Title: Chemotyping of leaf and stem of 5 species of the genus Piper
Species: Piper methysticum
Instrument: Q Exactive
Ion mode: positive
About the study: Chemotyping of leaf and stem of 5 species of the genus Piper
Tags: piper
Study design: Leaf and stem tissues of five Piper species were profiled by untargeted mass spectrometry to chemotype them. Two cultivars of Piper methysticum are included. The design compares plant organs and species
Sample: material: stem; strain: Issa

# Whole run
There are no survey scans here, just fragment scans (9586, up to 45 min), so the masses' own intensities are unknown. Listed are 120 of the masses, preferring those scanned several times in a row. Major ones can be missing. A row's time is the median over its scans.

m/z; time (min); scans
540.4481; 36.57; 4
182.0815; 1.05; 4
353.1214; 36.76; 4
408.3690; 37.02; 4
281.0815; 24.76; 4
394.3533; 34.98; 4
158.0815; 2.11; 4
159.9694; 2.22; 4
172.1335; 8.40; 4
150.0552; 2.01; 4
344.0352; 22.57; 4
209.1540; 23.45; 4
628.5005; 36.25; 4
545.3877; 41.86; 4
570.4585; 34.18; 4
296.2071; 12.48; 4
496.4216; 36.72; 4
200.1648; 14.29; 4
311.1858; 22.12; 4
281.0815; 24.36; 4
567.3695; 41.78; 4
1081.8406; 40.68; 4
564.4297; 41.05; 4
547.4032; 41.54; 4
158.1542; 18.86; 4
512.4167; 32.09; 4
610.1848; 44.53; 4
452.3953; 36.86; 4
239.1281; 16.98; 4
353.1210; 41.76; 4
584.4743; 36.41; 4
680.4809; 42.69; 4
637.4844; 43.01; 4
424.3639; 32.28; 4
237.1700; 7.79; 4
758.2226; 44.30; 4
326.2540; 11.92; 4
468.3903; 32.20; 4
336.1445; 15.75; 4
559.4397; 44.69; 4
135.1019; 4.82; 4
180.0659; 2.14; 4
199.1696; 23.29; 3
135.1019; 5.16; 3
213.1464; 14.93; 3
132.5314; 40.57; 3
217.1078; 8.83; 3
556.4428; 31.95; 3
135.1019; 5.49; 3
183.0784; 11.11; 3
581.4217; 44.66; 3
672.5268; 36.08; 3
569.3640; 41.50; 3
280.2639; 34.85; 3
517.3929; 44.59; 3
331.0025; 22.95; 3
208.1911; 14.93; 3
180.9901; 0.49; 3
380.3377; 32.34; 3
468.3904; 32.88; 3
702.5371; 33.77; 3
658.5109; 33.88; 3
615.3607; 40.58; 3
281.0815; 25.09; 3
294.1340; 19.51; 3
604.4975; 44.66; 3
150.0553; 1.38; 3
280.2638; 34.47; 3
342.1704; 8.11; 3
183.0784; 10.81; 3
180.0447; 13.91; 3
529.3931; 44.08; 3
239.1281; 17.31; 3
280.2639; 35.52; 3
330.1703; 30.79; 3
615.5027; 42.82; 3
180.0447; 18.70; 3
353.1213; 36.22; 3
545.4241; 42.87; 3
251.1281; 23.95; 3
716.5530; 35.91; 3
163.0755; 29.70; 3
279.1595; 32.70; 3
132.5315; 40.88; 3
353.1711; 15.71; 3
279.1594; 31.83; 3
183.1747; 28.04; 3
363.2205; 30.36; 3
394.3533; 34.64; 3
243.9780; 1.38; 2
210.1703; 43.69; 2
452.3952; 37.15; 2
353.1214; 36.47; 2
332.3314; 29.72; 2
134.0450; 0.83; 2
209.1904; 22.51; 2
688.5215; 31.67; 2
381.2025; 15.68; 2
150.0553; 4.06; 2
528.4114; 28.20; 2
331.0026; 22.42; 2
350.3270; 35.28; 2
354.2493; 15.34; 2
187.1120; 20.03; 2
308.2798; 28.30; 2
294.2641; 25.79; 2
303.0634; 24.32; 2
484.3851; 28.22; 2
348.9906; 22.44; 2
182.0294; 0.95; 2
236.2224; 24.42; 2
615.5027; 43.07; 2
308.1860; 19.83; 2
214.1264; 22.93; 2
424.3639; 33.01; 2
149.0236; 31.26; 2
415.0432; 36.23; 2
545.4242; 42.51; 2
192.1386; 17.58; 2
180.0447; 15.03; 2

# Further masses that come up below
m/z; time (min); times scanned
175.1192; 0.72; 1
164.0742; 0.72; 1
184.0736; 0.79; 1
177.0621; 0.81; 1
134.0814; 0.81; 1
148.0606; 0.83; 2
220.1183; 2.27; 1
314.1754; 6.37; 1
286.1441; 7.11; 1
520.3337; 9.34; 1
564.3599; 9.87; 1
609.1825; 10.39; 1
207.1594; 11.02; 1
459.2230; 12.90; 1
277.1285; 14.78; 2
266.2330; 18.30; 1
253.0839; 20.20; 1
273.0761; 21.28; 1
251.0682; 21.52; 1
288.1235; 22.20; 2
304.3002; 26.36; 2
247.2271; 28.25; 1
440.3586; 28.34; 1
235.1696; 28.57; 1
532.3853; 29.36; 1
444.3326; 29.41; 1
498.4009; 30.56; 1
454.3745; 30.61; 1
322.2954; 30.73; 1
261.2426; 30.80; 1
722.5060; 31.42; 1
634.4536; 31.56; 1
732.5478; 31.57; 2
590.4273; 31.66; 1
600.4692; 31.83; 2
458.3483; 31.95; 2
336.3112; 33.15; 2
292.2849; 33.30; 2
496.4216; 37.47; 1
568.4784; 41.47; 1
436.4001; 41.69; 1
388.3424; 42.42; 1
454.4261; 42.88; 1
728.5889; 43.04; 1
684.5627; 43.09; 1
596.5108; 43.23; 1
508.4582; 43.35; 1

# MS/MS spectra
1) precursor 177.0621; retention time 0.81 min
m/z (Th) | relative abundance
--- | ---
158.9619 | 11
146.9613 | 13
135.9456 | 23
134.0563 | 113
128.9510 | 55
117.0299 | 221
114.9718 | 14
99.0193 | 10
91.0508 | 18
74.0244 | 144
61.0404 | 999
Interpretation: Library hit: Allantoic acid; C4H8N4O4; [M+H]+; N=C(O)NC(NC(=N)O)C(=O)O. (Organic acids and derivatives / Carboxylic acids and derivatives).
Fragment ions: m/z 74.0244 C2H4NO2+ (C2H5N3O2 lost) | m/z 91.0508 C2H7N2O2+ (C2H2N2O2 lost) | m/z 99.0193 C3H3N2O2+ (CH6N2O2 lost) | m/z 117.0299 C3H5N2O3+ (CH4N2O lost) | m/z 134.0563 C3H8N3O3+ (HNCO lost)

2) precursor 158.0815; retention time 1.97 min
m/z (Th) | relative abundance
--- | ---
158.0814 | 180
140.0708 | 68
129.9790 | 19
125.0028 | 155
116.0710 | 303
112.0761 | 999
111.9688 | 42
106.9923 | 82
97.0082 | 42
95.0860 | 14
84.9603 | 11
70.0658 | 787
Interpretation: [M+H]+ of C7H11NO3, probably N-acetylproline, CC(=O)N1CCCC1C(=O)O. Estimated probability 0.78. Class: Carboxylic acids and derivatives.
Fragment ions: m/z 70.0658 C4H8N+ pyrrolinium (proline/pyrrolidine immonium) | m/z 112.0761 C6H10NO+ (CH2O2 lost) | m/z 116.0710 C5H10NO2+ (C2H2O lost) | m/z 140.0708 C7H10NO2+ (H2O lost) | m/z 158.0814 C7H12NO3+ (precursor)
Candidates for C7H11NO3 [M+H]+, with the chance of each: N-acetylproline, CC(=O)N1CCCC1C(=O)O 0.78 | 2-acetamidopent-4-enoic acid, C=CCC(NC(C)=O)C(=O)O 0.03 | something else 0.19

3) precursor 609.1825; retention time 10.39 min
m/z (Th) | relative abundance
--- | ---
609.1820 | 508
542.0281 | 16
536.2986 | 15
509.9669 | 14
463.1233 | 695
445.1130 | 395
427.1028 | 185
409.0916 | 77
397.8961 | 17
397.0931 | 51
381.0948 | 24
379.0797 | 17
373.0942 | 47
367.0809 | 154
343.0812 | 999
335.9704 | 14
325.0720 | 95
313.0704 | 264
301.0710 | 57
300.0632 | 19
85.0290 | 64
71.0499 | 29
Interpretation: [M+H]+ of C28H32O15; a weak lead is COc1cc(-c2cc(=O)c3c(O)c(C4OC(CO)C(O)C(O)C4OC4OC(C)C(O)C(O)C4O)c(O)cc3o2)ccc1O or something close to it. Estimated probability 0.52.
Fragment ions: m/z 85.0290 C4H5O2+ | m/z 301.0710 C16H13O6+ | m/z 313.0704 C17H13O6+ | m/z 325.0720 C18H13O6+ | m/z 343.0812 C18H15O7+ | m/z 367.0809 C20H15O7+ | m/z 397.0931 C21H17O8+ | m/z 427.1028 C22H19O9+ (C6H14O6 lost) | m/z 445.1130 C22H21O10+ (C6H12O5 lost) | m/z 463.1233 C22H23O11+ (C6H10O4 lost) | m/z 609.1820 C28H33O15+ (precursor)

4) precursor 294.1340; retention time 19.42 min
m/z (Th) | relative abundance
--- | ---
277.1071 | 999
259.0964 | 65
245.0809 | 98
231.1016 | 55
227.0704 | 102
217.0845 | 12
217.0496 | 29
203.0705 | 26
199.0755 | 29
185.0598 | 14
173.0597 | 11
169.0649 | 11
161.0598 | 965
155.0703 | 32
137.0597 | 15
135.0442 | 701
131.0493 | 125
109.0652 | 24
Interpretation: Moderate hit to 7,8-dihydromethysticin, COC1=CC(=O)OC(CCc2ccc3c(c2)OCO3)C1; C15H16O5 as [M+NH4]+. The formula is firmer than the structure.
Fragment ions: m/z 109.0652 C7H9O+ (C8H11NO4 lost) | m/z 131.0493 C9H7O+ (C6H13NO4 lost) | m/z 135.0442 C8H7O2+ (C7H13NO3 lost) | m/z 137.0597 C8H9O2+ (C7H11NO3 lost) | m/z 155.0703 C8H11O3+ (C7H9NO2 lost) | m/z 161.0598 C10H9O2+ (C5H11NO3 lost) | m/z 169.0649 C12H9O+ | m/z 173.0597 C11H9O2+ (C4H11NO3 lost) | m/z 185.0598 C12H9O2+ | m/z 199.0755 C13H11O2+ | m/z 203.0705 C12H11O3+ (C3H9NO2 lost) | m/z 217.0496 C12H9O4+ | m/z 227.0704 C14H11O3+ | m/z 231.1016 C14H15O3+ (CH5NO2 lost) | m/z 245.0809 C14H13O4+ | m/z 259.0964 C15H15O4+ (H2O + NH3 lost) | m/z 277.1071 C15H17O5+ (NH3 lost)

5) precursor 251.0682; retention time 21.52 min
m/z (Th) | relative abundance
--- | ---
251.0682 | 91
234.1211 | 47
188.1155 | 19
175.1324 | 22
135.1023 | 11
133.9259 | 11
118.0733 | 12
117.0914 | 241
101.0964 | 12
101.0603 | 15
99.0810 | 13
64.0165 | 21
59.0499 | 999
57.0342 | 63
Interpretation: [M+Na]+ of C14H12O3, probably Desmethoxyyangonin, COc1cc(C=Cc2ccccc2)oc(=O)c1. Another ion of the same compound would help confirm this. Estimated probability 0.80.
Fragment ions: m/z 57.0342 C3H5O+ (C11H7NaO2 lost) | m/z 59.0499 C3H7O+ (C11H5NaO2 lost) | m/z 251.0682 C14H12NaO3+ (precursor)

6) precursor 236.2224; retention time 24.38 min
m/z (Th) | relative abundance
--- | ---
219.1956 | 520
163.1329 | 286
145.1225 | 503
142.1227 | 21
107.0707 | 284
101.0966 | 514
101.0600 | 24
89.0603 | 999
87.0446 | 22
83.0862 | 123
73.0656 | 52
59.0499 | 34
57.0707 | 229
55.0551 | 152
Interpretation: [M+NH4]+ of C12H26O3, probably 1-[2-(2-butoxyethoxy)ethoxy]butane, CCCCOCCOCCOCCCC. Estimated probability 0.80.
Fragment ions: m/z 55.0551 C4H7+ | m/z 57.0707 C4H9+ | m/z 73.0656 C4H9O+ | m/z 83.0862 C6H11+ | m/z 101.0966 C6H13O+ | m/z 107.0707 C4H11O3+ (C8H19N lost) | m/z 163.1329 C8H19O3+ (C4H11N lost) | m/z 219.1956 C12H27O3+ (NH3 lost)
Candidates for C12H26O3 [M+NH4]+, with the chance of each: 1-[2-(2-butoxyethoxy)ethoxy]butane, CCCCOCCOCCOCCCC 0.80 | something else 0.20

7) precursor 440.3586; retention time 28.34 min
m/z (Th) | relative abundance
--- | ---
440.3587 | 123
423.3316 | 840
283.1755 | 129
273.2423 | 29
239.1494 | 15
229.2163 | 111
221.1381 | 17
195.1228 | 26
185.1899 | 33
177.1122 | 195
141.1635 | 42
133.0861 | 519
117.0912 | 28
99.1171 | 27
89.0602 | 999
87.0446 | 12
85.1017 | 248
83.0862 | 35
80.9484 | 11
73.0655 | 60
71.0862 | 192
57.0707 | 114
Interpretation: [M+NH4]+ of C22H46O7; a weak lead is CCCCCCCCCCOCCOCCOCCOCCOCCOCCO or something close to it. Estimated probability 0.53. Class: Organooxygen compounds.
Fragment ions: m/z 57.0707 C4H9+ | m/z 71.0862 C5H11+ | m/z 73.0655 C4H9O+ | m/z 85.1017 C6H13+ | m/z 89.0602 C4H9O2+ | m/z 133.0861 C6H13O3+ | m/z 141.1635 C10H21+ | m/z 177.1122 C8H17O4+ | m/z 229.2163 C14H29O2+ | m/z 283.1755 C12H27O7+ (C10H23N lost) | m/z 423.3316 C22H47O7+ (NH3 lost) | m/z 440.3587 C22H50NO7+ (precursor)
Candidates for C22H46O7 [M+NH4]+, with the chance of each: CCCCCCCCCCOCCOCCOCCOCCOCCOCCO 0.38 | CC(C)CCCCCCCOCCOCCOCCOCCOCCOCCO 0.06 | something else 0.56

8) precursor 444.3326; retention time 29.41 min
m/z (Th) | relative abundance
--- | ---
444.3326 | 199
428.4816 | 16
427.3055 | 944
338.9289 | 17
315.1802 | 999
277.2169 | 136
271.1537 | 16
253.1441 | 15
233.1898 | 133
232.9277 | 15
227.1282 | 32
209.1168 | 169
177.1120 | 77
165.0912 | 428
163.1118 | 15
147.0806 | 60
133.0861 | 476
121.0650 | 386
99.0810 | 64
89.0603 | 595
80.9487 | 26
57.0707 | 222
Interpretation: [M+NH4]+ of C24H42O6, probably CC(C)(C)CC(C)(C)c1ccc(OCCOCCOCCOCCOCCO)cc1. Estimated probability 0.77. Class: Benzene and substituted derivatives.
Fragment ions: m/z 57.0707 C4H9+ | m/z 99.0810 C6H11O+ | m/z 121.0650 C8H9O+ | m/z 147.0806 C10H11O+ | m/z 165.0912 C10H13O2+ | m/z 209.1168 C12H17O3+ | m/z 233.1898 C16H25O+ | m/z 315.1802 C16H27O6+ (C8H19N lost) | m/z 427.3055 C24H43O6+ (NH3 lost) | m/z 444.3326 C24H46NO6+ (precursor)
Candidates for C24H42O6 [M+NH4]+, with the chance of each: CC(C)(C)CC(C)(C)c1ccc(OCCOCCOCCOCCOCCO)cc1 0.77 | something else 0.23

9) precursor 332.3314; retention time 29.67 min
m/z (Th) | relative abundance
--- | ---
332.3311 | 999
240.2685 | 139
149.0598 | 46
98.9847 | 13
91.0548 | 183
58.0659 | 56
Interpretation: [M]+ of C23H42N: Benzyl-dimethyl-tetradecylammonium, CCCCCCCCCCCCCC[N+](C)(C)Cc1ccccc1, or an isomer much like it. Estimated probability 0.95.
Fragment ions: m/z 58.0659 C3H8N+ | m/z 91.0548 C7H7+ | m/z 240.2685 C16H34N+ (C7H8 lost) | m/z 332.3311 C23H42N+ (precursor)

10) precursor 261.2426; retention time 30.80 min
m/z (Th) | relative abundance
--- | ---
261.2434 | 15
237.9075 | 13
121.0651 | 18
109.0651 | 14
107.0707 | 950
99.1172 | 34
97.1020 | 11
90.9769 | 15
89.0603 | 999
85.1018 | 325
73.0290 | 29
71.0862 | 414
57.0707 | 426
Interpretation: Likely 2-(2-undecoxyethoxy)ethanol, CCCCCCCCCCCOCCOCCO or a close isomer (C15H32O3, [M+H]+). Estimated probability 0.74. Class: Organooxygen compounds.
Fragment ions: m/z 57.0707 C4H9+ | m/z 71.0862 C5H11+ (C10H22O3 lost) | m/z 85.1018 C6H13+ (C9H20O3 lost) | m/z 107.0707 C4H11O3+ (C11H22 lost) | m/z 261.2434 C15H33O3+ (precursor)

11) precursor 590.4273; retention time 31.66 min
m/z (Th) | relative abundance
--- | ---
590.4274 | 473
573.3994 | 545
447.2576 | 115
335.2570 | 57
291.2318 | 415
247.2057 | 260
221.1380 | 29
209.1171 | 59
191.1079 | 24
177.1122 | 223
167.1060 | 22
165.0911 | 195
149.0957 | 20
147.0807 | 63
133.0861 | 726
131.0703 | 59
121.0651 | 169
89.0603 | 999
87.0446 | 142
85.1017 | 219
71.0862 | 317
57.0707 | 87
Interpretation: [M+NH4]+ of C31H56O9; a weak lead is CCCCCCCCCc1ccc(OCCOCCOCCOCCOCCOCCOCCOCCO)cc1 or something close to it. Estimated probability 0.53. Class: Phenol ethers.
Fragment ions: m/z 57.0707 C4H9+ | m/z 71.0862 C5H11+ | m/z 85.1017 C6H13+ | m/z 87.0446 C4H7O2+ | m/z 121.0651 C8H9O+ | m/z 131.0703 C6H11O3+ | m/z 147.0807 C10H11O+ | m/z 165.0911 C10H13O2+ | m/z 209.1171 C12H17O3+ | m/z 247.2057 C17H27O+ | m/z 291.2318 C19H31O2+ | m/z 573.3994 C31H57O9+ (NH3 lost) | m/z 590.4274 C31H60NO9+ (precursor)
Candidates for C31H56O9 [M+NH4]+, with the chance of each: CCCCCCCCCc1ccc(OCCOCCOCCOCCOCCOCCOCCOCCO)cc1 0.42 | CCCCCCC(C)(C)c1ccc(OCCOCCOCCOCCOCCOCCOCCOCCO)cc1 0.07 | CCC(C)CCC(CC)c1ccc(OCCOCCOCCOCCOCCOCCOCCOCCO)cc1 0.03 | something else 0.48

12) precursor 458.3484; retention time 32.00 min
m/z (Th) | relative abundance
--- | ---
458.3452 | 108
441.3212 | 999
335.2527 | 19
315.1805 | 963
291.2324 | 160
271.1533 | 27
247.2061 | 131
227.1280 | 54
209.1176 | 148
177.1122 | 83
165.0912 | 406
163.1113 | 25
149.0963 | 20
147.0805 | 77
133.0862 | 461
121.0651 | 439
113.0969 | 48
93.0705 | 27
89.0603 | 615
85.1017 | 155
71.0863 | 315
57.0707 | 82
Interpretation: [M+NH4]+ of C25H44O6; a weak lead is CCCCCCC(C)(C)c1ccc(OCCOCCOCCOCCOCCO)cc1 or something close to it. Estimated probability 0.52. Class: Benzene and substituted derivatives.
Fragment ions: m/z 57.0707 C4H9+ | m/z 71.0863 C5H11+ | m/z 85.1017 C6H13+ | m/z 113.0969 C7H13O+ | m/z 121.0651 C8H9O+ | m/z 147.0805 C10H11O+ | m/z 165.0912 C10H13O2+ | m/z 209.1176 C12H17O3+ | m/z 227.1280 C12H19O4+ | m/z 247.2061 C17H27O+ | m/z 315.1805 C16H27O6+ (C9H21N lost) | m/z 441.3212 C25H45O6+ (NH3 lost) | m/z 458.3452 C25H48NO6+ (precursor)
Candidates for C25H44O6 [M+NH4]+, with the chance of each: CCCCCCC(C)(C)c1ccc(OCCOCCOCCOCCOCCO)cc1 0.40 | CCCCCCCCCc1ccc(OCCOCCOCCOCCOCCO)cc1 0.12 | CCC(C)CCC(CC)c1ccc(OCCOCCOCCOCCOCCO)cc1 0.03 | something else 0.45

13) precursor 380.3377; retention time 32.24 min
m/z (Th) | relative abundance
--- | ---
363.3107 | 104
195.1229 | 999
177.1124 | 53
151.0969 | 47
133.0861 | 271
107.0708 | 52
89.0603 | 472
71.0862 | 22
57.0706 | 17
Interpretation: [M+NH4]+ of C20H42O5; a weak lead is 3,6,9,12-Tetraoxatetracosan-1-ol, CCCCCCCCCCCCOCCOCCOCCOCCO or something close to it. Estimated probability 0.69.
Fragment ions: m/z 107.0708 C4H11O3+ | m/z 151.0969 C6H15O4+ | m/z 195.1229 C8H19O5+ (C12H27N lost) | m/z 363.3107 C20H43O5+ (NH3 lost)

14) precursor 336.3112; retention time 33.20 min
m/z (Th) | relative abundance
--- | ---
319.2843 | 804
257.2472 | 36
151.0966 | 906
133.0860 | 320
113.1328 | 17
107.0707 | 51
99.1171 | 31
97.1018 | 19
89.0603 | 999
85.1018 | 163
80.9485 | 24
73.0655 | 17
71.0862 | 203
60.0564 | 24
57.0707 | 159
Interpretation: Likely Triethylene Glycol Monododecyl Ether, CCCCCCCCCCCCOCCOCCOCCO or a close isomer (C18H38O4, [M+NH4]+). Estimated probability 0.71. Class: Organooxygen compounds.
Fragment ions: m/z 57.0707 C4H9+ | m/z 71.0862 C5H11+ | m/z 85.1018 C6H13+ | m/z 107.0707 C4H11O3+ | m/z 151.0966 C6H15O4+ (C12H27N lost) | m/z 319.2843 C18H39O4+ (NH3 lost)

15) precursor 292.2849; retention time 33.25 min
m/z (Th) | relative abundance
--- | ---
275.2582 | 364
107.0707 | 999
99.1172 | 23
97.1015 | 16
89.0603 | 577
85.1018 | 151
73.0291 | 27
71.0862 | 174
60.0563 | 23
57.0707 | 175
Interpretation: [M+NH4]+ of C16H34O3; a weak lead is 2-(2-dodecoxyethoxy)ethanol, CCCCCCCCCCCCOCCOCCO or something close to it. Estimated probability 0.53. Class: Organooxygen compounds.
Fragment ions: m/z 57.0707 C4H9+ | m/z 71.0862 C5H11+ | m/z 85.1018 C6H13+ | m/z 107.0707 C4H11O3+ (C12H27N lost) | m/z 275.2582 C16H35O3+ (NH3 lost)

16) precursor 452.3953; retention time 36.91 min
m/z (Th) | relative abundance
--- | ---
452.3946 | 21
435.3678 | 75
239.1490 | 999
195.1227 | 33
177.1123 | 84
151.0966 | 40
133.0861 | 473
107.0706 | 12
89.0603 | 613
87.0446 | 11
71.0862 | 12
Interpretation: [M+NH4]+ of C24H50O6; a weak lead is CCCCCCCCCCCCCCOCCOCCOCCOCCOCCO or something close to it. Estimated probability 0.60. Class: Organooxygen compounds.
Fragment ions: m/z 151.0966 C6H15O4+ | m/z 239.1490 C10H23O6+ | m/z 435.3678 C24H51O6+ (NH3 lost) | m/z 452.3946 C24H54NO6+ (precursor)

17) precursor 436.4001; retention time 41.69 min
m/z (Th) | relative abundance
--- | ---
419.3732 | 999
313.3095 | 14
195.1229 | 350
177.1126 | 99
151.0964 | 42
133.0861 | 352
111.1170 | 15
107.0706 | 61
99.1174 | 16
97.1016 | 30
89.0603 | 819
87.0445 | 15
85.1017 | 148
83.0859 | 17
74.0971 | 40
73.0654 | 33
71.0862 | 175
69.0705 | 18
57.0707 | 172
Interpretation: Likely 2-[2-[2-(2-hexadecoxyethoxy)ethoxy]ethoxy]ethanol, CCCCCCCCCCCCCCCCOCCOCCOCCOCCO or a close isomer (C24H50O5, [M+NH4]+). Estimated probability 0.71. Class: Organooxygen compounds.
Fragment ions: m/z 57.0707 C4H9+ | m/z 71.0862 C5H11+ | m/z 85.1017 C6H13+ | m/z 107.0706 C4H11O3+ | m/z 151.0964 C6H15O4+ | m/z 195.1229 C8H19O5+ | m/z 419.3732 C24H51O5+ (NH3 lost)

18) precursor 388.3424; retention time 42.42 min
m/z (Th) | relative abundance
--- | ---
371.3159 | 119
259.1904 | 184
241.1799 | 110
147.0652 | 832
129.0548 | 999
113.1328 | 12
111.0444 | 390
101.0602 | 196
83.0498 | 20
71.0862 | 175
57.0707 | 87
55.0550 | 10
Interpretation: C22H42O4, seen as [M+NH4]+; assigned to Di(2-ethylhexyl) adipate, CCCCC(CC)COC(=O)CCCCC(=O)OCC(CC)CCCC. Estimated probability 0.93.
Fragment ions: m/z 57.0707 C4H9+ | m/z 71.0862 C5H11+ | m/z 101.0602 C5H9O2+ | m/z 111.0444 C6H7O2+ | m/z 129.0548 C6H9O3+ | m/z 147.0652 C6H11O4+ | m/z 259.1904 C14H27O4+ (C8H19N lost) | m/z 371.3159 C22H43O4+ (NH3 lost)
Candidates for C22H42O4 [M+NH4]+, with the chance of each: Di(2-ethylhexyl) adipate, CCCCC(CC)COC(=O)CCCCC(=O)OCC(CC)CCCC 0.93 | something else 0.07

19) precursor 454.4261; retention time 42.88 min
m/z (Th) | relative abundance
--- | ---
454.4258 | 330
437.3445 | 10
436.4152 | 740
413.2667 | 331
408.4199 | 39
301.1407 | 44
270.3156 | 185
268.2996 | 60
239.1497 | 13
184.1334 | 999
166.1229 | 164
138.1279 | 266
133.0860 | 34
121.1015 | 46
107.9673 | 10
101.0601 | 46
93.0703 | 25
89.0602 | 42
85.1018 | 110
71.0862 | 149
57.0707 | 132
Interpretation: Likely 10-(octadecylamino)-10-oxodecanoic acid, CCCCCCCCCCCCCCCCCCNC(=O)CCCCCCCCC(=O)O or a close isomer (C28H55NO3, [M+H]+). Estimated probability 0.73. Class: Fatty Acyls.
Fragment ions: m/z 57.0707 C4H9+ | m/z 71.0862 C5H11+ | m/z 85.1018 C6H13+ | m/z 101.0601 C5H9O2+ | m/z 121.1015 C9H13+ | m/z 138.1279 C9H16N+ | m/z 166.1229 C10H16NO+ | m/z 184.1334 C10H18NO2+ | m/z 268.2996 C18H38N+ (C10H18O3 lost) | m/z 270.3156 C18H40N+ (C10H16O3 lost) | m/z 436.4152 C28H54NO2+ (H2O lost) | m/z 454.4258 C28H56NO3+ (precursor)

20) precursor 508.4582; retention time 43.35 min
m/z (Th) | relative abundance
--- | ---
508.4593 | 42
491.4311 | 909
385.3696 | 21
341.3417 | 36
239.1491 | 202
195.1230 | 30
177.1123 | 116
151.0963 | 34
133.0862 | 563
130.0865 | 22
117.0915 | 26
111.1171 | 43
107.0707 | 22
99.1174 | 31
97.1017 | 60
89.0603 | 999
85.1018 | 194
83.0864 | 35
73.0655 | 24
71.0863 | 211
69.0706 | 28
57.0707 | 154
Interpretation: [M+NH4]+ of C28H58O6; a weak lead is 2-[2-[2-[2-(2-octadecoxyethoxy)ethoxy]ethoxy]ethoxy]ethanol, CCCCCCCCCCCCCCCCCCOCCOCCOCCOCCOCCO or something close to it. Estimated probability 0.59. Class: Organooxygen compounds.
Fragment ions: m/z 57.0707 C4H9+ | m/z 71.0863 C5H11+ | m/z 85.1018 C6H13+ | m/z 97.1017 C7H13+ | m/z 111.1171 C8H15+ | m/z 239.1491 C10H23O6+ | m/z 491.4311 C28H59O6+ (NH3 lost) | m/z 508.4593 C28H62NO6+ (precursor)

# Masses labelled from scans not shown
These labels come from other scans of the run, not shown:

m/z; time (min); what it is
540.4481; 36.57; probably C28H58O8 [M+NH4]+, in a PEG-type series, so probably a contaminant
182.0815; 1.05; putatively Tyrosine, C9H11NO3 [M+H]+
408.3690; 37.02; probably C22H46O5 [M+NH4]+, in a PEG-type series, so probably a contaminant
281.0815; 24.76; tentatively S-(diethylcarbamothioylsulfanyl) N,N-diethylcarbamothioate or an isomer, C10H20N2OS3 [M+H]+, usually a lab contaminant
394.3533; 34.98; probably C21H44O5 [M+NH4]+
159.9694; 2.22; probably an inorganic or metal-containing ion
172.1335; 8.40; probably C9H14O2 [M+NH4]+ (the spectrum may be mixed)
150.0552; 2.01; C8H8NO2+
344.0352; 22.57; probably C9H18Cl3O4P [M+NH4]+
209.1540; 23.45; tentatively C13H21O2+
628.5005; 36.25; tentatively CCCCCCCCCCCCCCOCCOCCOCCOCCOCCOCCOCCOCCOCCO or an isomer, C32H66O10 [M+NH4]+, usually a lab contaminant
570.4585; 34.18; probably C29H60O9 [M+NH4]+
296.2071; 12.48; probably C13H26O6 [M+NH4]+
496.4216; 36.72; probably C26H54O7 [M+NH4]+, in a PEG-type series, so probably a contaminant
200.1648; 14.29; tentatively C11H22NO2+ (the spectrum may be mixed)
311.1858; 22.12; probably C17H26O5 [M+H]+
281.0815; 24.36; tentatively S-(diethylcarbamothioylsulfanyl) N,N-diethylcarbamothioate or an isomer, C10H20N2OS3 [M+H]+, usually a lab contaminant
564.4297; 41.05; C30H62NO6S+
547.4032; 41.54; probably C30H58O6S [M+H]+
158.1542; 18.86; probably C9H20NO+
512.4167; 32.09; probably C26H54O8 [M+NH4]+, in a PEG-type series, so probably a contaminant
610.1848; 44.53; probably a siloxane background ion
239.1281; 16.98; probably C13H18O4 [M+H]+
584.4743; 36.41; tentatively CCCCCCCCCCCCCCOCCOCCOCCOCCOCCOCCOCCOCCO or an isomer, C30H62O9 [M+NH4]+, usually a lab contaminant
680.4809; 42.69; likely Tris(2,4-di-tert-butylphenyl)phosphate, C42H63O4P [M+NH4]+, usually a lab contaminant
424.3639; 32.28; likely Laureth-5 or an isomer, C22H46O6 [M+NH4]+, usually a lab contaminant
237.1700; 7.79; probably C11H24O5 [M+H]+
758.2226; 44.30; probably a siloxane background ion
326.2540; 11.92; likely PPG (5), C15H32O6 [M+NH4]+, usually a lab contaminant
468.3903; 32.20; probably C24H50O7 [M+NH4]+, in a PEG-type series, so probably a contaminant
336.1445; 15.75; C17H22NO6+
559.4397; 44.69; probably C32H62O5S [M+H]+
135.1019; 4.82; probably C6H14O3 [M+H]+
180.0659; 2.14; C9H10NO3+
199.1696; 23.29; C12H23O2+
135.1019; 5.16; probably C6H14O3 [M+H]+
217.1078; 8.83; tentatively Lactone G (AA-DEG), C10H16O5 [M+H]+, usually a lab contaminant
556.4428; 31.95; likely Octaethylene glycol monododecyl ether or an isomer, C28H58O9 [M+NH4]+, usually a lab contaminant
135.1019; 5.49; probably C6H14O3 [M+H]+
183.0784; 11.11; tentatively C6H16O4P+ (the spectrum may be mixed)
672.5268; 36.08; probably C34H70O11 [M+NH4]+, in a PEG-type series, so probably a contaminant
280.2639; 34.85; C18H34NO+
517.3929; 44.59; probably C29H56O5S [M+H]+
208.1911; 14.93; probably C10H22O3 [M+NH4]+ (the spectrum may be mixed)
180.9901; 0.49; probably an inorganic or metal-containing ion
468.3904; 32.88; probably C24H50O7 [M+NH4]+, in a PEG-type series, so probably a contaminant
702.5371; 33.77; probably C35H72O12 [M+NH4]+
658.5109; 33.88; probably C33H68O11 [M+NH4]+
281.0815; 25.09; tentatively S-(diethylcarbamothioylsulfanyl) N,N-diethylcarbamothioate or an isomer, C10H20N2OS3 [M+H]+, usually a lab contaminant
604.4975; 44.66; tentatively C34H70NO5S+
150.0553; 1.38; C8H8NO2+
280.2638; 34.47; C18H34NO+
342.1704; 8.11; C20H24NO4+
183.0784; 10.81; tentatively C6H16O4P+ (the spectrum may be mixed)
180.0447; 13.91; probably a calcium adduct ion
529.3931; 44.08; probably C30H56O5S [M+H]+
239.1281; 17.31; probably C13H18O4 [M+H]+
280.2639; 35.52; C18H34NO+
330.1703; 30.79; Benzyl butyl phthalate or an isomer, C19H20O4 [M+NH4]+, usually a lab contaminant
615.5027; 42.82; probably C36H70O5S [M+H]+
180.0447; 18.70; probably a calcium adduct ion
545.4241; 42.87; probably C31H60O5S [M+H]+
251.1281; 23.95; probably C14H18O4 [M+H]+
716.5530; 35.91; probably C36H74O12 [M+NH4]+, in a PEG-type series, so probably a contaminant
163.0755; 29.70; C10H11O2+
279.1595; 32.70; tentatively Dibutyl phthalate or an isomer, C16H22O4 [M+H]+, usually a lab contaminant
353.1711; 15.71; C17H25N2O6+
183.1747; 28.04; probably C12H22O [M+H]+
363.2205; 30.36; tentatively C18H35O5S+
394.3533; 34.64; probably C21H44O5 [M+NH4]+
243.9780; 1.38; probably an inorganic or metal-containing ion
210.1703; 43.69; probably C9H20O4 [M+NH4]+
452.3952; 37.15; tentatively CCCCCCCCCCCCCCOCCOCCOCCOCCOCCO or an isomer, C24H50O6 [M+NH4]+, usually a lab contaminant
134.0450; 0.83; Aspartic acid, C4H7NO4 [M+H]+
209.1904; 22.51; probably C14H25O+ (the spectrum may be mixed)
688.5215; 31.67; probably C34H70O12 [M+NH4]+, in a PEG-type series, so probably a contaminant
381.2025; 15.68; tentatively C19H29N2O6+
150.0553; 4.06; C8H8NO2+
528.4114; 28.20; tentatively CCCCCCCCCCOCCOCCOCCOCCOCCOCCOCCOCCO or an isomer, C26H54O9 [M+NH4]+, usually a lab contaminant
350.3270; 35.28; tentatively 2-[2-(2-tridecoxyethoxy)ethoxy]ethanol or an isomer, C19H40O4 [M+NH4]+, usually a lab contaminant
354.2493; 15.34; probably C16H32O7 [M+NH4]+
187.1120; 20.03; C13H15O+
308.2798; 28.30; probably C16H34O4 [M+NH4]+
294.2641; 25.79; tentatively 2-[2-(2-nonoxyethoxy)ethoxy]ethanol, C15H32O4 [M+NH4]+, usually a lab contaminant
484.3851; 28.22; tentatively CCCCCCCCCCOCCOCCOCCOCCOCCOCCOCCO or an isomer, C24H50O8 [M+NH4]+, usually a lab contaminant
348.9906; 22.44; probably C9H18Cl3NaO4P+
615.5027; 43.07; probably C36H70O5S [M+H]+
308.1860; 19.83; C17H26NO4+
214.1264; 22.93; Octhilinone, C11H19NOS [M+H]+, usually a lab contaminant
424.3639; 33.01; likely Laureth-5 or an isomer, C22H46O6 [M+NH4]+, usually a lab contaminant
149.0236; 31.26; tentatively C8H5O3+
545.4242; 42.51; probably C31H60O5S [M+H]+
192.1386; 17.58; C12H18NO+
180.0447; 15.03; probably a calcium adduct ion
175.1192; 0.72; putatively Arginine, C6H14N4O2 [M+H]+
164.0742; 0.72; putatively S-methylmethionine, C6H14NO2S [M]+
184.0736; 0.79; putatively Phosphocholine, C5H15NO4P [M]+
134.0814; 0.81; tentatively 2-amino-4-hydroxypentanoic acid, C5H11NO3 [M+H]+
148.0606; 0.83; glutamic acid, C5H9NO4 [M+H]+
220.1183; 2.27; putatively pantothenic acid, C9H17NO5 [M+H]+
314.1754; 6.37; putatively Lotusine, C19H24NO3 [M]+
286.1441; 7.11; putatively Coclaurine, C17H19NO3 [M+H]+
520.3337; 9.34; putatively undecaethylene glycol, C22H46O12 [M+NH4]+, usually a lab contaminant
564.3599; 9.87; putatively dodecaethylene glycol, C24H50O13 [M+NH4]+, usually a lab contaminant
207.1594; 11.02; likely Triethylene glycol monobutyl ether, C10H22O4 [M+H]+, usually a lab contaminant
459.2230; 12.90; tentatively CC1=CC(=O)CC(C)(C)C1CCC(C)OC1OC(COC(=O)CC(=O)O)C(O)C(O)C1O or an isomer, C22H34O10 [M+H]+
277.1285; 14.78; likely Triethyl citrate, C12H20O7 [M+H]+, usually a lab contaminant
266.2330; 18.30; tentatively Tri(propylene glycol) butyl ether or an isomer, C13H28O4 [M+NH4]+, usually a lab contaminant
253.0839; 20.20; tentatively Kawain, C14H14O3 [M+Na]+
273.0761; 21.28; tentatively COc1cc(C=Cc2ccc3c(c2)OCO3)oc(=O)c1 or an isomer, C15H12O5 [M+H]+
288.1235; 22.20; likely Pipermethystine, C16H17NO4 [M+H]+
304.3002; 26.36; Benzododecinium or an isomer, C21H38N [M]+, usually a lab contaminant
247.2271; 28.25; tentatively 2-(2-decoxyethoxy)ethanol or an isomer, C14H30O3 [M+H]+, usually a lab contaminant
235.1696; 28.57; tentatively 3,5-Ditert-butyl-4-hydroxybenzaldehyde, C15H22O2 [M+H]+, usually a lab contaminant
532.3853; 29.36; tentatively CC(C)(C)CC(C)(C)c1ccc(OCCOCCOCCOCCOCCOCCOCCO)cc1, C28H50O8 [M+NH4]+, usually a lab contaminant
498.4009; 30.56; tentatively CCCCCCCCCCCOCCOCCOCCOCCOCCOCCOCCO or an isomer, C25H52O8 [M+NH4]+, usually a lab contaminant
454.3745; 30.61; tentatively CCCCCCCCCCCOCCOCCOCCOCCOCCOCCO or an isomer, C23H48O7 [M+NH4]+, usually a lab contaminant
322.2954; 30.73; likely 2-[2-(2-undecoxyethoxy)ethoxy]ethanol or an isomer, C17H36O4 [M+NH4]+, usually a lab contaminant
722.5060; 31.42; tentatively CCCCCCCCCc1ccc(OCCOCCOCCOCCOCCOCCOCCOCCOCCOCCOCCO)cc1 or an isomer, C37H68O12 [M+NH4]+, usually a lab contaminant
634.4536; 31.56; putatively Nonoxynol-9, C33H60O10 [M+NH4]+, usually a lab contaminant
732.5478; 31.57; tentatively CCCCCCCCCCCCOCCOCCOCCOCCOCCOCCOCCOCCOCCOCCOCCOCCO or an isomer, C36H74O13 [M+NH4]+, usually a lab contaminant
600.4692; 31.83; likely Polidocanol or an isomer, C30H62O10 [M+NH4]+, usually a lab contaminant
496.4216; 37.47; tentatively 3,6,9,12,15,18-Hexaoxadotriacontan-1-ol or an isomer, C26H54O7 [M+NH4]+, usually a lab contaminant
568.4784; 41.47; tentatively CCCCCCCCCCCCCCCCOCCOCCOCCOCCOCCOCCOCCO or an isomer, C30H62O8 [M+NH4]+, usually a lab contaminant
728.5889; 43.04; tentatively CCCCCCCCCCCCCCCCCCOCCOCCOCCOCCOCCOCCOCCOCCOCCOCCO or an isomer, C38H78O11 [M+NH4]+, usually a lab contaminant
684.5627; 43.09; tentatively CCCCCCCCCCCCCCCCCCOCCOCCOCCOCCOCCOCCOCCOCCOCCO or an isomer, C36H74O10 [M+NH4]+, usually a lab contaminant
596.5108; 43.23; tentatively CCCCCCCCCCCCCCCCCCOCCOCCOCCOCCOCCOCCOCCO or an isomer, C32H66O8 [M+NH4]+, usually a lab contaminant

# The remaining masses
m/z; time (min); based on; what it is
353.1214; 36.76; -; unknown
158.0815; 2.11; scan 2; likely N-acetylproline, C7H11NO3 [M+H]+
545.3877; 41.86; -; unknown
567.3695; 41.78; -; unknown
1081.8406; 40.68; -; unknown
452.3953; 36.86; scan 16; tentatively CCCCCCCCCCCCCCOCCOCCOCCOCCOCCO or an isomer, C24H50O6 [M+NH4]+, usually a lab contaminant
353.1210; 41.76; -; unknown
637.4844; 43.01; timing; probably [M+Na]+ of the molecule that gives 615.5027 (C36H70O5S)
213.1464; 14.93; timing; probably [M+Na]+ of the molecule that gives 208.1911 (C10H22O3)
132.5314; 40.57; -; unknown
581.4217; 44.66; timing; probably [M+Na]+ of the molecule that gives 559.4397 (C32H62O5S)
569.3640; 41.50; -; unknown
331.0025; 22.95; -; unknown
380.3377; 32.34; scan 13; tentatively 3,6,9,12-Tetraoxatetracosan-1-ol or an isomer, C20H42O5 [M+NH4]+, usually a lab contaminant
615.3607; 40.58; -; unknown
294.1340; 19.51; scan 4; tentatively 7,8-dihydromethysticin or an isomer, C15H16O5 [M+NH4]+
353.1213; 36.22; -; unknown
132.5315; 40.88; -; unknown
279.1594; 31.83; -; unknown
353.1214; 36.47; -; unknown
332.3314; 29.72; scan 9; Benzyl-dimethyl-tetradecylammonium or an isomer, C23H42N [M]+, usually a lab contaminant
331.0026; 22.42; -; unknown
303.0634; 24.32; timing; probably [M+Na]+ of the molecule that gives 281.0815 (C10H20N2OS3), usually a lab contaminant
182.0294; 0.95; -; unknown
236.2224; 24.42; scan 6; likely 1-[2-(2-butoxyethoxy)ethoxy]butane, C12H26O3 [M+NH4]+, usually a lab contaminant
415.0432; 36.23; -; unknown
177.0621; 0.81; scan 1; putatively Allantoic acid, C4H8N4O4 [M+H]+
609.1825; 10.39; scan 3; tentatively COc1cc(-c2cc(=O)c3c(O)c(C4OC(CO)C(O)C(O)C4OC4OC(C)C(O)C(O)C4O)c(O)cc3o2)ccc1O or an isomer, C28H32O15 [M+H]+
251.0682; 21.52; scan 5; likely Desmethoxyyangonin, C14H12O3 [M+Na]+
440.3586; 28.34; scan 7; tentatively CCCCCCCCCCOCCOCCOCCOCCOCCOCCO or an isomer, C22H46O7 [M+NH4]+, usually a lab contaminant
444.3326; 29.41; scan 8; likely CC(C)(C)CC(C)(C)c1ccc(OCCOCCOCCOCCOCCO)cc1, C24H42O6 [M+NH4]+, usually a lab contaminant
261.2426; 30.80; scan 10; likely 2-(2-undecoxyethoxy)ethanol or an isomer, C15H32O3 [M+H]+, usually a lab contaminant
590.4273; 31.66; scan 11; tentatively CCCCCCCCCc1ccc(OCCOCCOCCOCCOCCOCCOCCOCCO)cc1 or an isomer, C31H56O9 [M+NH4]+, usually a lab contaminant
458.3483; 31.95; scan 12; tentatively CCCCCCC(C)(C)c1ccc(OCCOCCOCCOCCOCCO)cc1 or an isomer, C25H44O6 [M+NH4]+, usually a lab contaminant
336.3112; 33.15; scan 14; likely Triethylene Glycol Monododecyl Ether or an isomer, C18H38O4 [M+NH4]+, usually a lab contaminant
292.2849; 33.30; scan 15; tentatively 2-(2-dodecoxyethoxy)ethanol or an isomer, C16H34O3 [M+NH4]+, usually a lab contaminant
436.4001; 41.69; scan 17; likely 2-[2-[2-(2-hexadecoxyethoxy)ethoxy]ethoxy]ethanol or an isomer, C24H50O5 [M+NH4]+, usually a lab contaminant
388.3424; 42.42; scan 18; Di(2-ethylhexyl) adipate, C22H42O4 [M+NH4]+, usually a lab contaminant
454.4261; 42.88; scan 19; likely 10-(octadecylamino)-10-oxodecanoic acid or an isomer, C28H55NO3 [M+H]+, usually a lab contaminant
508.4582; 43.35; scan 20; tentatively 2-[2-[2-[2-(2-octadecoxyethoxy)ethoxy]ethoxy]ethoxy]ethanol or an isomer, C28H58O6 [M+NH4]+, usually a lab contaminant

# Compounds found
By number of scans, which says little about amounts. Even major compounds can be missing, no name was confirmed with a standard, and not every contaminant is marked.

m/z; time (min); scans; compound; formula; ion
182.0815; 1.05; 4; putatively Tyrosine; C9H11NO3; [M+H]+
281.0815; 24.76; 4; tentatively S-(diethylcarbamothioylsulfanyl) N,N-diethylcarbamothioate or an isomer, usually a lab contaminant; C10H20N2OS3; [M+H]+
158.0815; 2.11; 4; likely N-acetylproline; C7H11NO3; [M+H]+
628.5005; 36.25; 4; tentatively CCCCCCCCCCCCCCOCCOCCOCCOCCOCCOCCOCCOCCOCCO or an isomer, usually a lab contaminant; C32H66O10; [M+NH4]+
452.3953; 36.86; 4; tentatively CCCCCCCCCCCCCCOCCOCCOCCOCCOCCO or an isomer, usually a lab contaminant; C24H50O6; [M+NH4]+
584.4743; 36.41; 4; tentatively CCCCCCCCCCCCCCOCCOCCOCCOCCOCCOCCOCCOCCO or an isomer, usually a lab contaminant; C30H62O9; [M+NH4]+
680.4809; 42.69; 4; likely Tris(2,4-di-tert-butylphenyl)phosphate, usually a lab contaminant; C42H63O4P; [M+NH4]+
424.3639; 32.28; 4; likely Laureth-5 or an isomer, usually a lab contaminant; C22H46O6; [M+NH4]+
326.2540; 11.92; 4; likely PPG (5), usually a lab contaminant; C15H32O6; [M+NH4]+
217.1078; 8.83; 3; tentatively Lactone G (AA-DEG), usually a lab contaminant; C10H16O5; [M+H]+
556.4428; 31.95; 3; likely Octaethylene glycol monododecyl ether or an isomer, usually a lab contaminant; C28H58O9; [M+NH4]+
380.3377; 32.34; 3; tentatively 3,6,9,12-Tetraoxatetracosan-1-ol or an isomer, usually a lab contaminant; C20H42O5; [M+NH4]+
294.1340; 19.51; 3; tentatively 7,8-dihydromethysticin or an isomer; C15H16O5; [M+NH4]+
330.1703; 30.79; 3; Benzyl butyl phthalate or an isomer, usually a lab contaminant; C19H20O4; [M+NH4]+
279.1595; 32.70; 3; tentatively Dibutyl phthalate or an isomer, usually a lab contaminant; C16H22O4; [M+H]+
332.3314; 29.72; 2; Benzyl-dimethyl-tetradecylammonium or an isomer, usually a lab contaminant; C23H42N; [M]+
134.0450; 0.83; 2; Aspartic acid; C4H7NO4; [M+H]+
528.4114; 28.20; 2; tentatively CCCCCCCCCCOCCOCCOCCOCCOCCOCCOCCOCCO or an isomer, usually a lab contaminant; C26H54O9; [M+NH4]+
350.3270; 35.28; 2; tentatively 2-[2-(2-tridecoxyethoxy)ethoxy]ethanol or an isomer, usually a lab contaminant; C19H40O4; [M+NH4]+
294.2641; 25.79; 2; tentatively 2-[2-(2-nonoxyethoxy)ethoxy]ethanol, usually a lab contaminant; C15H32O4; [M+NH4]+
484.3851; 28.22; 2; tentatively CCCCCCCCCCOCCOCCOCCOCCOCCOCCOCCO or an isomer, usually a lab contaminant; C24H50O8; [M+NH4]+
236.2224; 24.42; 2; likely 1-[2-(2-butoxyethoxy)ethoxy]butane, usually a lab contaminant; C12H26O3; [M+NH4]+
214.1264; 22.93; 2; Octhilinone, usually a lab contaminant; C11H19NOS; [M+H]+
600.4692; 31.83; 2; likely Polidocanol or an isomer, usually a lab contaminant; C30H62O10; [M+NH4]+
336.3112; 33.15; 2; likely Triethylene Glycol Monododecyl Ether or an isomer, usually a lab contaminant; C18H38O4; [M+NH4]+
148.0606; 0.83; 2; glutamic acid; C5H9NO4; [M+H]+
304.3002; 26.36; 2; Benzododecinium or an isomer, usually a lab contaminant; C21H38N; [M]+
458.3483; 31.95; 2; tentatively CCCCCCC(C)(C)c1ccc(OCCOCCOCCOCCOCCO)cc1 or an isomer, usually a lab contaminant; C25H44O6; [M+NH4]+
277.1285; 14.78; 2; likely Triethyl citrate, usually a lab contaminant; C12H20O7; [M+H]+
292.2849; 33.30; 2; tentatively 2-(2-dodecoxyethoxy)ethanol or an isomer, usually a lab contaminant; C16H34O3; [M+NH4]+
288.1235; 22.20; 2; likely Pipermethystine; C16H17NO4; [M+H]+
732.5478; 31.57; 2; tentatively CCCCCCCCCCCCOCCOCCOCCOCCOCCOCCOCCOCCOCCOCCOCCOCCO or an isomer, usually a lab contaminant; C36H74O13; [M+NH4]+
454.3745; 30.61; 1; tentatively CCCCCCCCCCCOCCOCCOCCOCCOCCOCCO or an isomer, usually a lab contaminant; C23H48O7; [M+NH4]+
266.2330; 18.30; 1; tentatively Tri(propylene glycol) butyl ether or an isomer, usually a lab contaminant; C13H28O4; [M+NH4]+
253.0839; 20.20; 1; tentatively Kawain; C14H14O3; [M+Na]+
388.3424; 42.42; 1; Di(2-ethylhexyl) adipate, usually a lab contaminant; C22H42O4; [M+NH4]+
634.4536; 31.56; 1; putatively Nonoxynol-9, usually a lab contaminant; C33H60O10; [M+NH4]+
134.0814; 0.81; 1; tentatively 2-amino-4-hydroxypentanoic acid; C5H11NO3; [M+H]+
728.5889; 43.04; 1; tentatively CCCCCCCCCCCCCCCCCCOCCOCCOCCOCCOCCOCCOCCOCCOCCOCCO or an isomer, usually a lab contaminant; C38H78O11; [M+NH4]+
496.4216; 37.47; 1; tentatively 3,6,9,12,15,18-Hexaoxadotriacontan-1-ol or an isomer, usually a lab contaminant; C26H54O7; [M+NH4]+
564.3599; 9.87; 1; putatively dodecaethylene glycol, usually a lab contaminant; C24H50O13; [M+NH4]+
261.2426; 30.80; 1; likely 2-(2-undecoxyethoxy)ethanol or an isomer, usually a lab contaminant; C15H32O3; [M+H]+
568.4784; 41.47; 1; tentatively CCCCCCCCCCCCCCCCOCCOCCOCCOCCOCCOCCOCCO or an isomer, usually a lab contaminant; C30H62O8; [M+NH4]+
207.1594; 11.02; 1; likely Triethylene glycol monobutyl ether, usually a lab contaminant; C10H22O4; [M+H]+
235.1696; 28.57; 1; tentatively 3,5-Ditert-butyl-4-hydroxybenzaldehyde, usually a lab contaminant; C15H22O2; [M+H]+
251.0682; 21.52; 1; likely Desmethoxyyangonin; C14H12O3; [M+Na]+
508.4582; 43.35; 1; tentatively 2-[2-[2-[2-(2-octadecoxyethoxy)ethoxy]ethoxy]ethoxy]ethanol or an isomer, usually a lab contaminant; C28H58O6; [M+NH4]+
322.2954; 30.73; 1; likely 2-[2-(2-undecoxyethoxy)ethoxy]ethanol or an isomer, usually a lab contaminant; C17H36O4; [M+NH4]+
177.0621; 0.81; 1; putatively Allantoic acid; C4H8N4O4; [M+H]+
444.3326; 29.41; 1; likely CC(C)(C)CC(C)(C)c1ccc(OCCOCCOCCOCCOCCO)cc1, usually a lab contaminant; C24H42O6; [M+NH4]+
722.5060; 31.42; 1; tentatively CCCCCCCCCc1ccc(OCCOCCOCCOCCOCCOCCOCCOCCOCCOCCOCCO)cc1 or an isomer, usually a lab contaminant; C37H68O12; [M+NH4]+
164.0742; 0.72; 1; putatively S-methylmethionine; C6H14NO2S; [M]+
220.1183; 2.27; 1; putatively pantothenic acid; C9H17NO5; [M+H]+
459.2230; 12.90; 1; tentatively CC1=CC(=O)CC(C)(C)C1CCC(C)OC1OC(COC(=O)CC(=O)O)C(O)C(O)C1O or an isomer; C22H34O10; [M+H]+
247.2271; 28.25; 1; tentatively 2-(2-decoxyethoxy)ethanol or an isomer, usually a lab contaminant; C14H30O3; [M+H]+
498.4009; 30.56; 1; tentatively CCCCCCCCCCCOCCOCCOCCOCCOCCOCCOCCO or an isomer, usually a lab contaminant; C25H52O8; [M+NH4]+
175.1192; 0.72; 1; putatively Arginine; C6H14N4O2; [M+H]+
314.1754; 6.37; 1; putatively Lotusine; C19H24NO3; [M]+
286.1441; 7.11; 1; putatively Coclaurine; C17H19NO3; [M+H]+
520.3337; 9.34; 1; putatively undecaethylene glycol, usually a lab contaminant; C22H46O12; [M+NH4]+
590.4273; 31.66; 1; tentatively CCCCCCCCCc1ccc(OCCOCCOCCOCCOCCOCCOCCOCCO)cc1 or an isomer, usually a lab contaminant; C31H56O9; [M+NH4]+
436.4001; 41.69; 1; likely 2-[2-[2-(2-hexadecoxyethoxy)ethoxy]ethoxy]ethanol or an isomer, usually a lab contaminant; C24H50O5; [M+NH4]+
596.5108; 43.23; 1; tentatively CCCCCCCCCCCCCCCCCCOCCOCCOCCOCCOCCOCCOCCO or an isomer, usually a lab contaminant; C32H66O8; [M+NH4]+
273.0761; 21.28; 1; tentatively COc1cc(C=Cc2ccc3c(c2)OCO3)oc(=O)c1 or an isomer; C15H12O5; [M+H]+
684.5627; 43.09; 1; tentatively CCCCCCCCCCCCCCCCCCOCCOCCOCCOCCOCCOCCOCCOCCOCCO or an isomer, usually a lab contaminant; C36H74O10; [M+NH4]+
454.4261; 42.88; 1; likely 10-(octadecylamino)-10-oxodecanoic acid or an isomer, usually a lab contaminant; C28H55NO3; [M+H]+
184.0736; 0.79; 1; putatively Phosphocholine; C5H15NO4P; [M]+
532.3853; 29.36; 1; tentatively CC(C)(C)CC(C)(C)c1ccc(OCCOCCOCCOCCOCCOCCOCCO)cc1, usually a lab contaminant; C28H50O8; [M+NH4]+
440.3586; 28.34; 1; tentatively CCCCCCCCCCOCCOCCOCCOCCOCCOCCO or an isomer, usually a lab contaminant; C22H46O7; [M+NH4]+
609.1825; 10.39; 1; tentatively COc1cc(-c2cc(=O)c3c(O)c(C4OC(CO)C(O)C(O)C4OC4OC(C)C(O)C(O)C4O)c(O)cc3o2)ccc1O or an isomer; C28H32O15; [M+H]+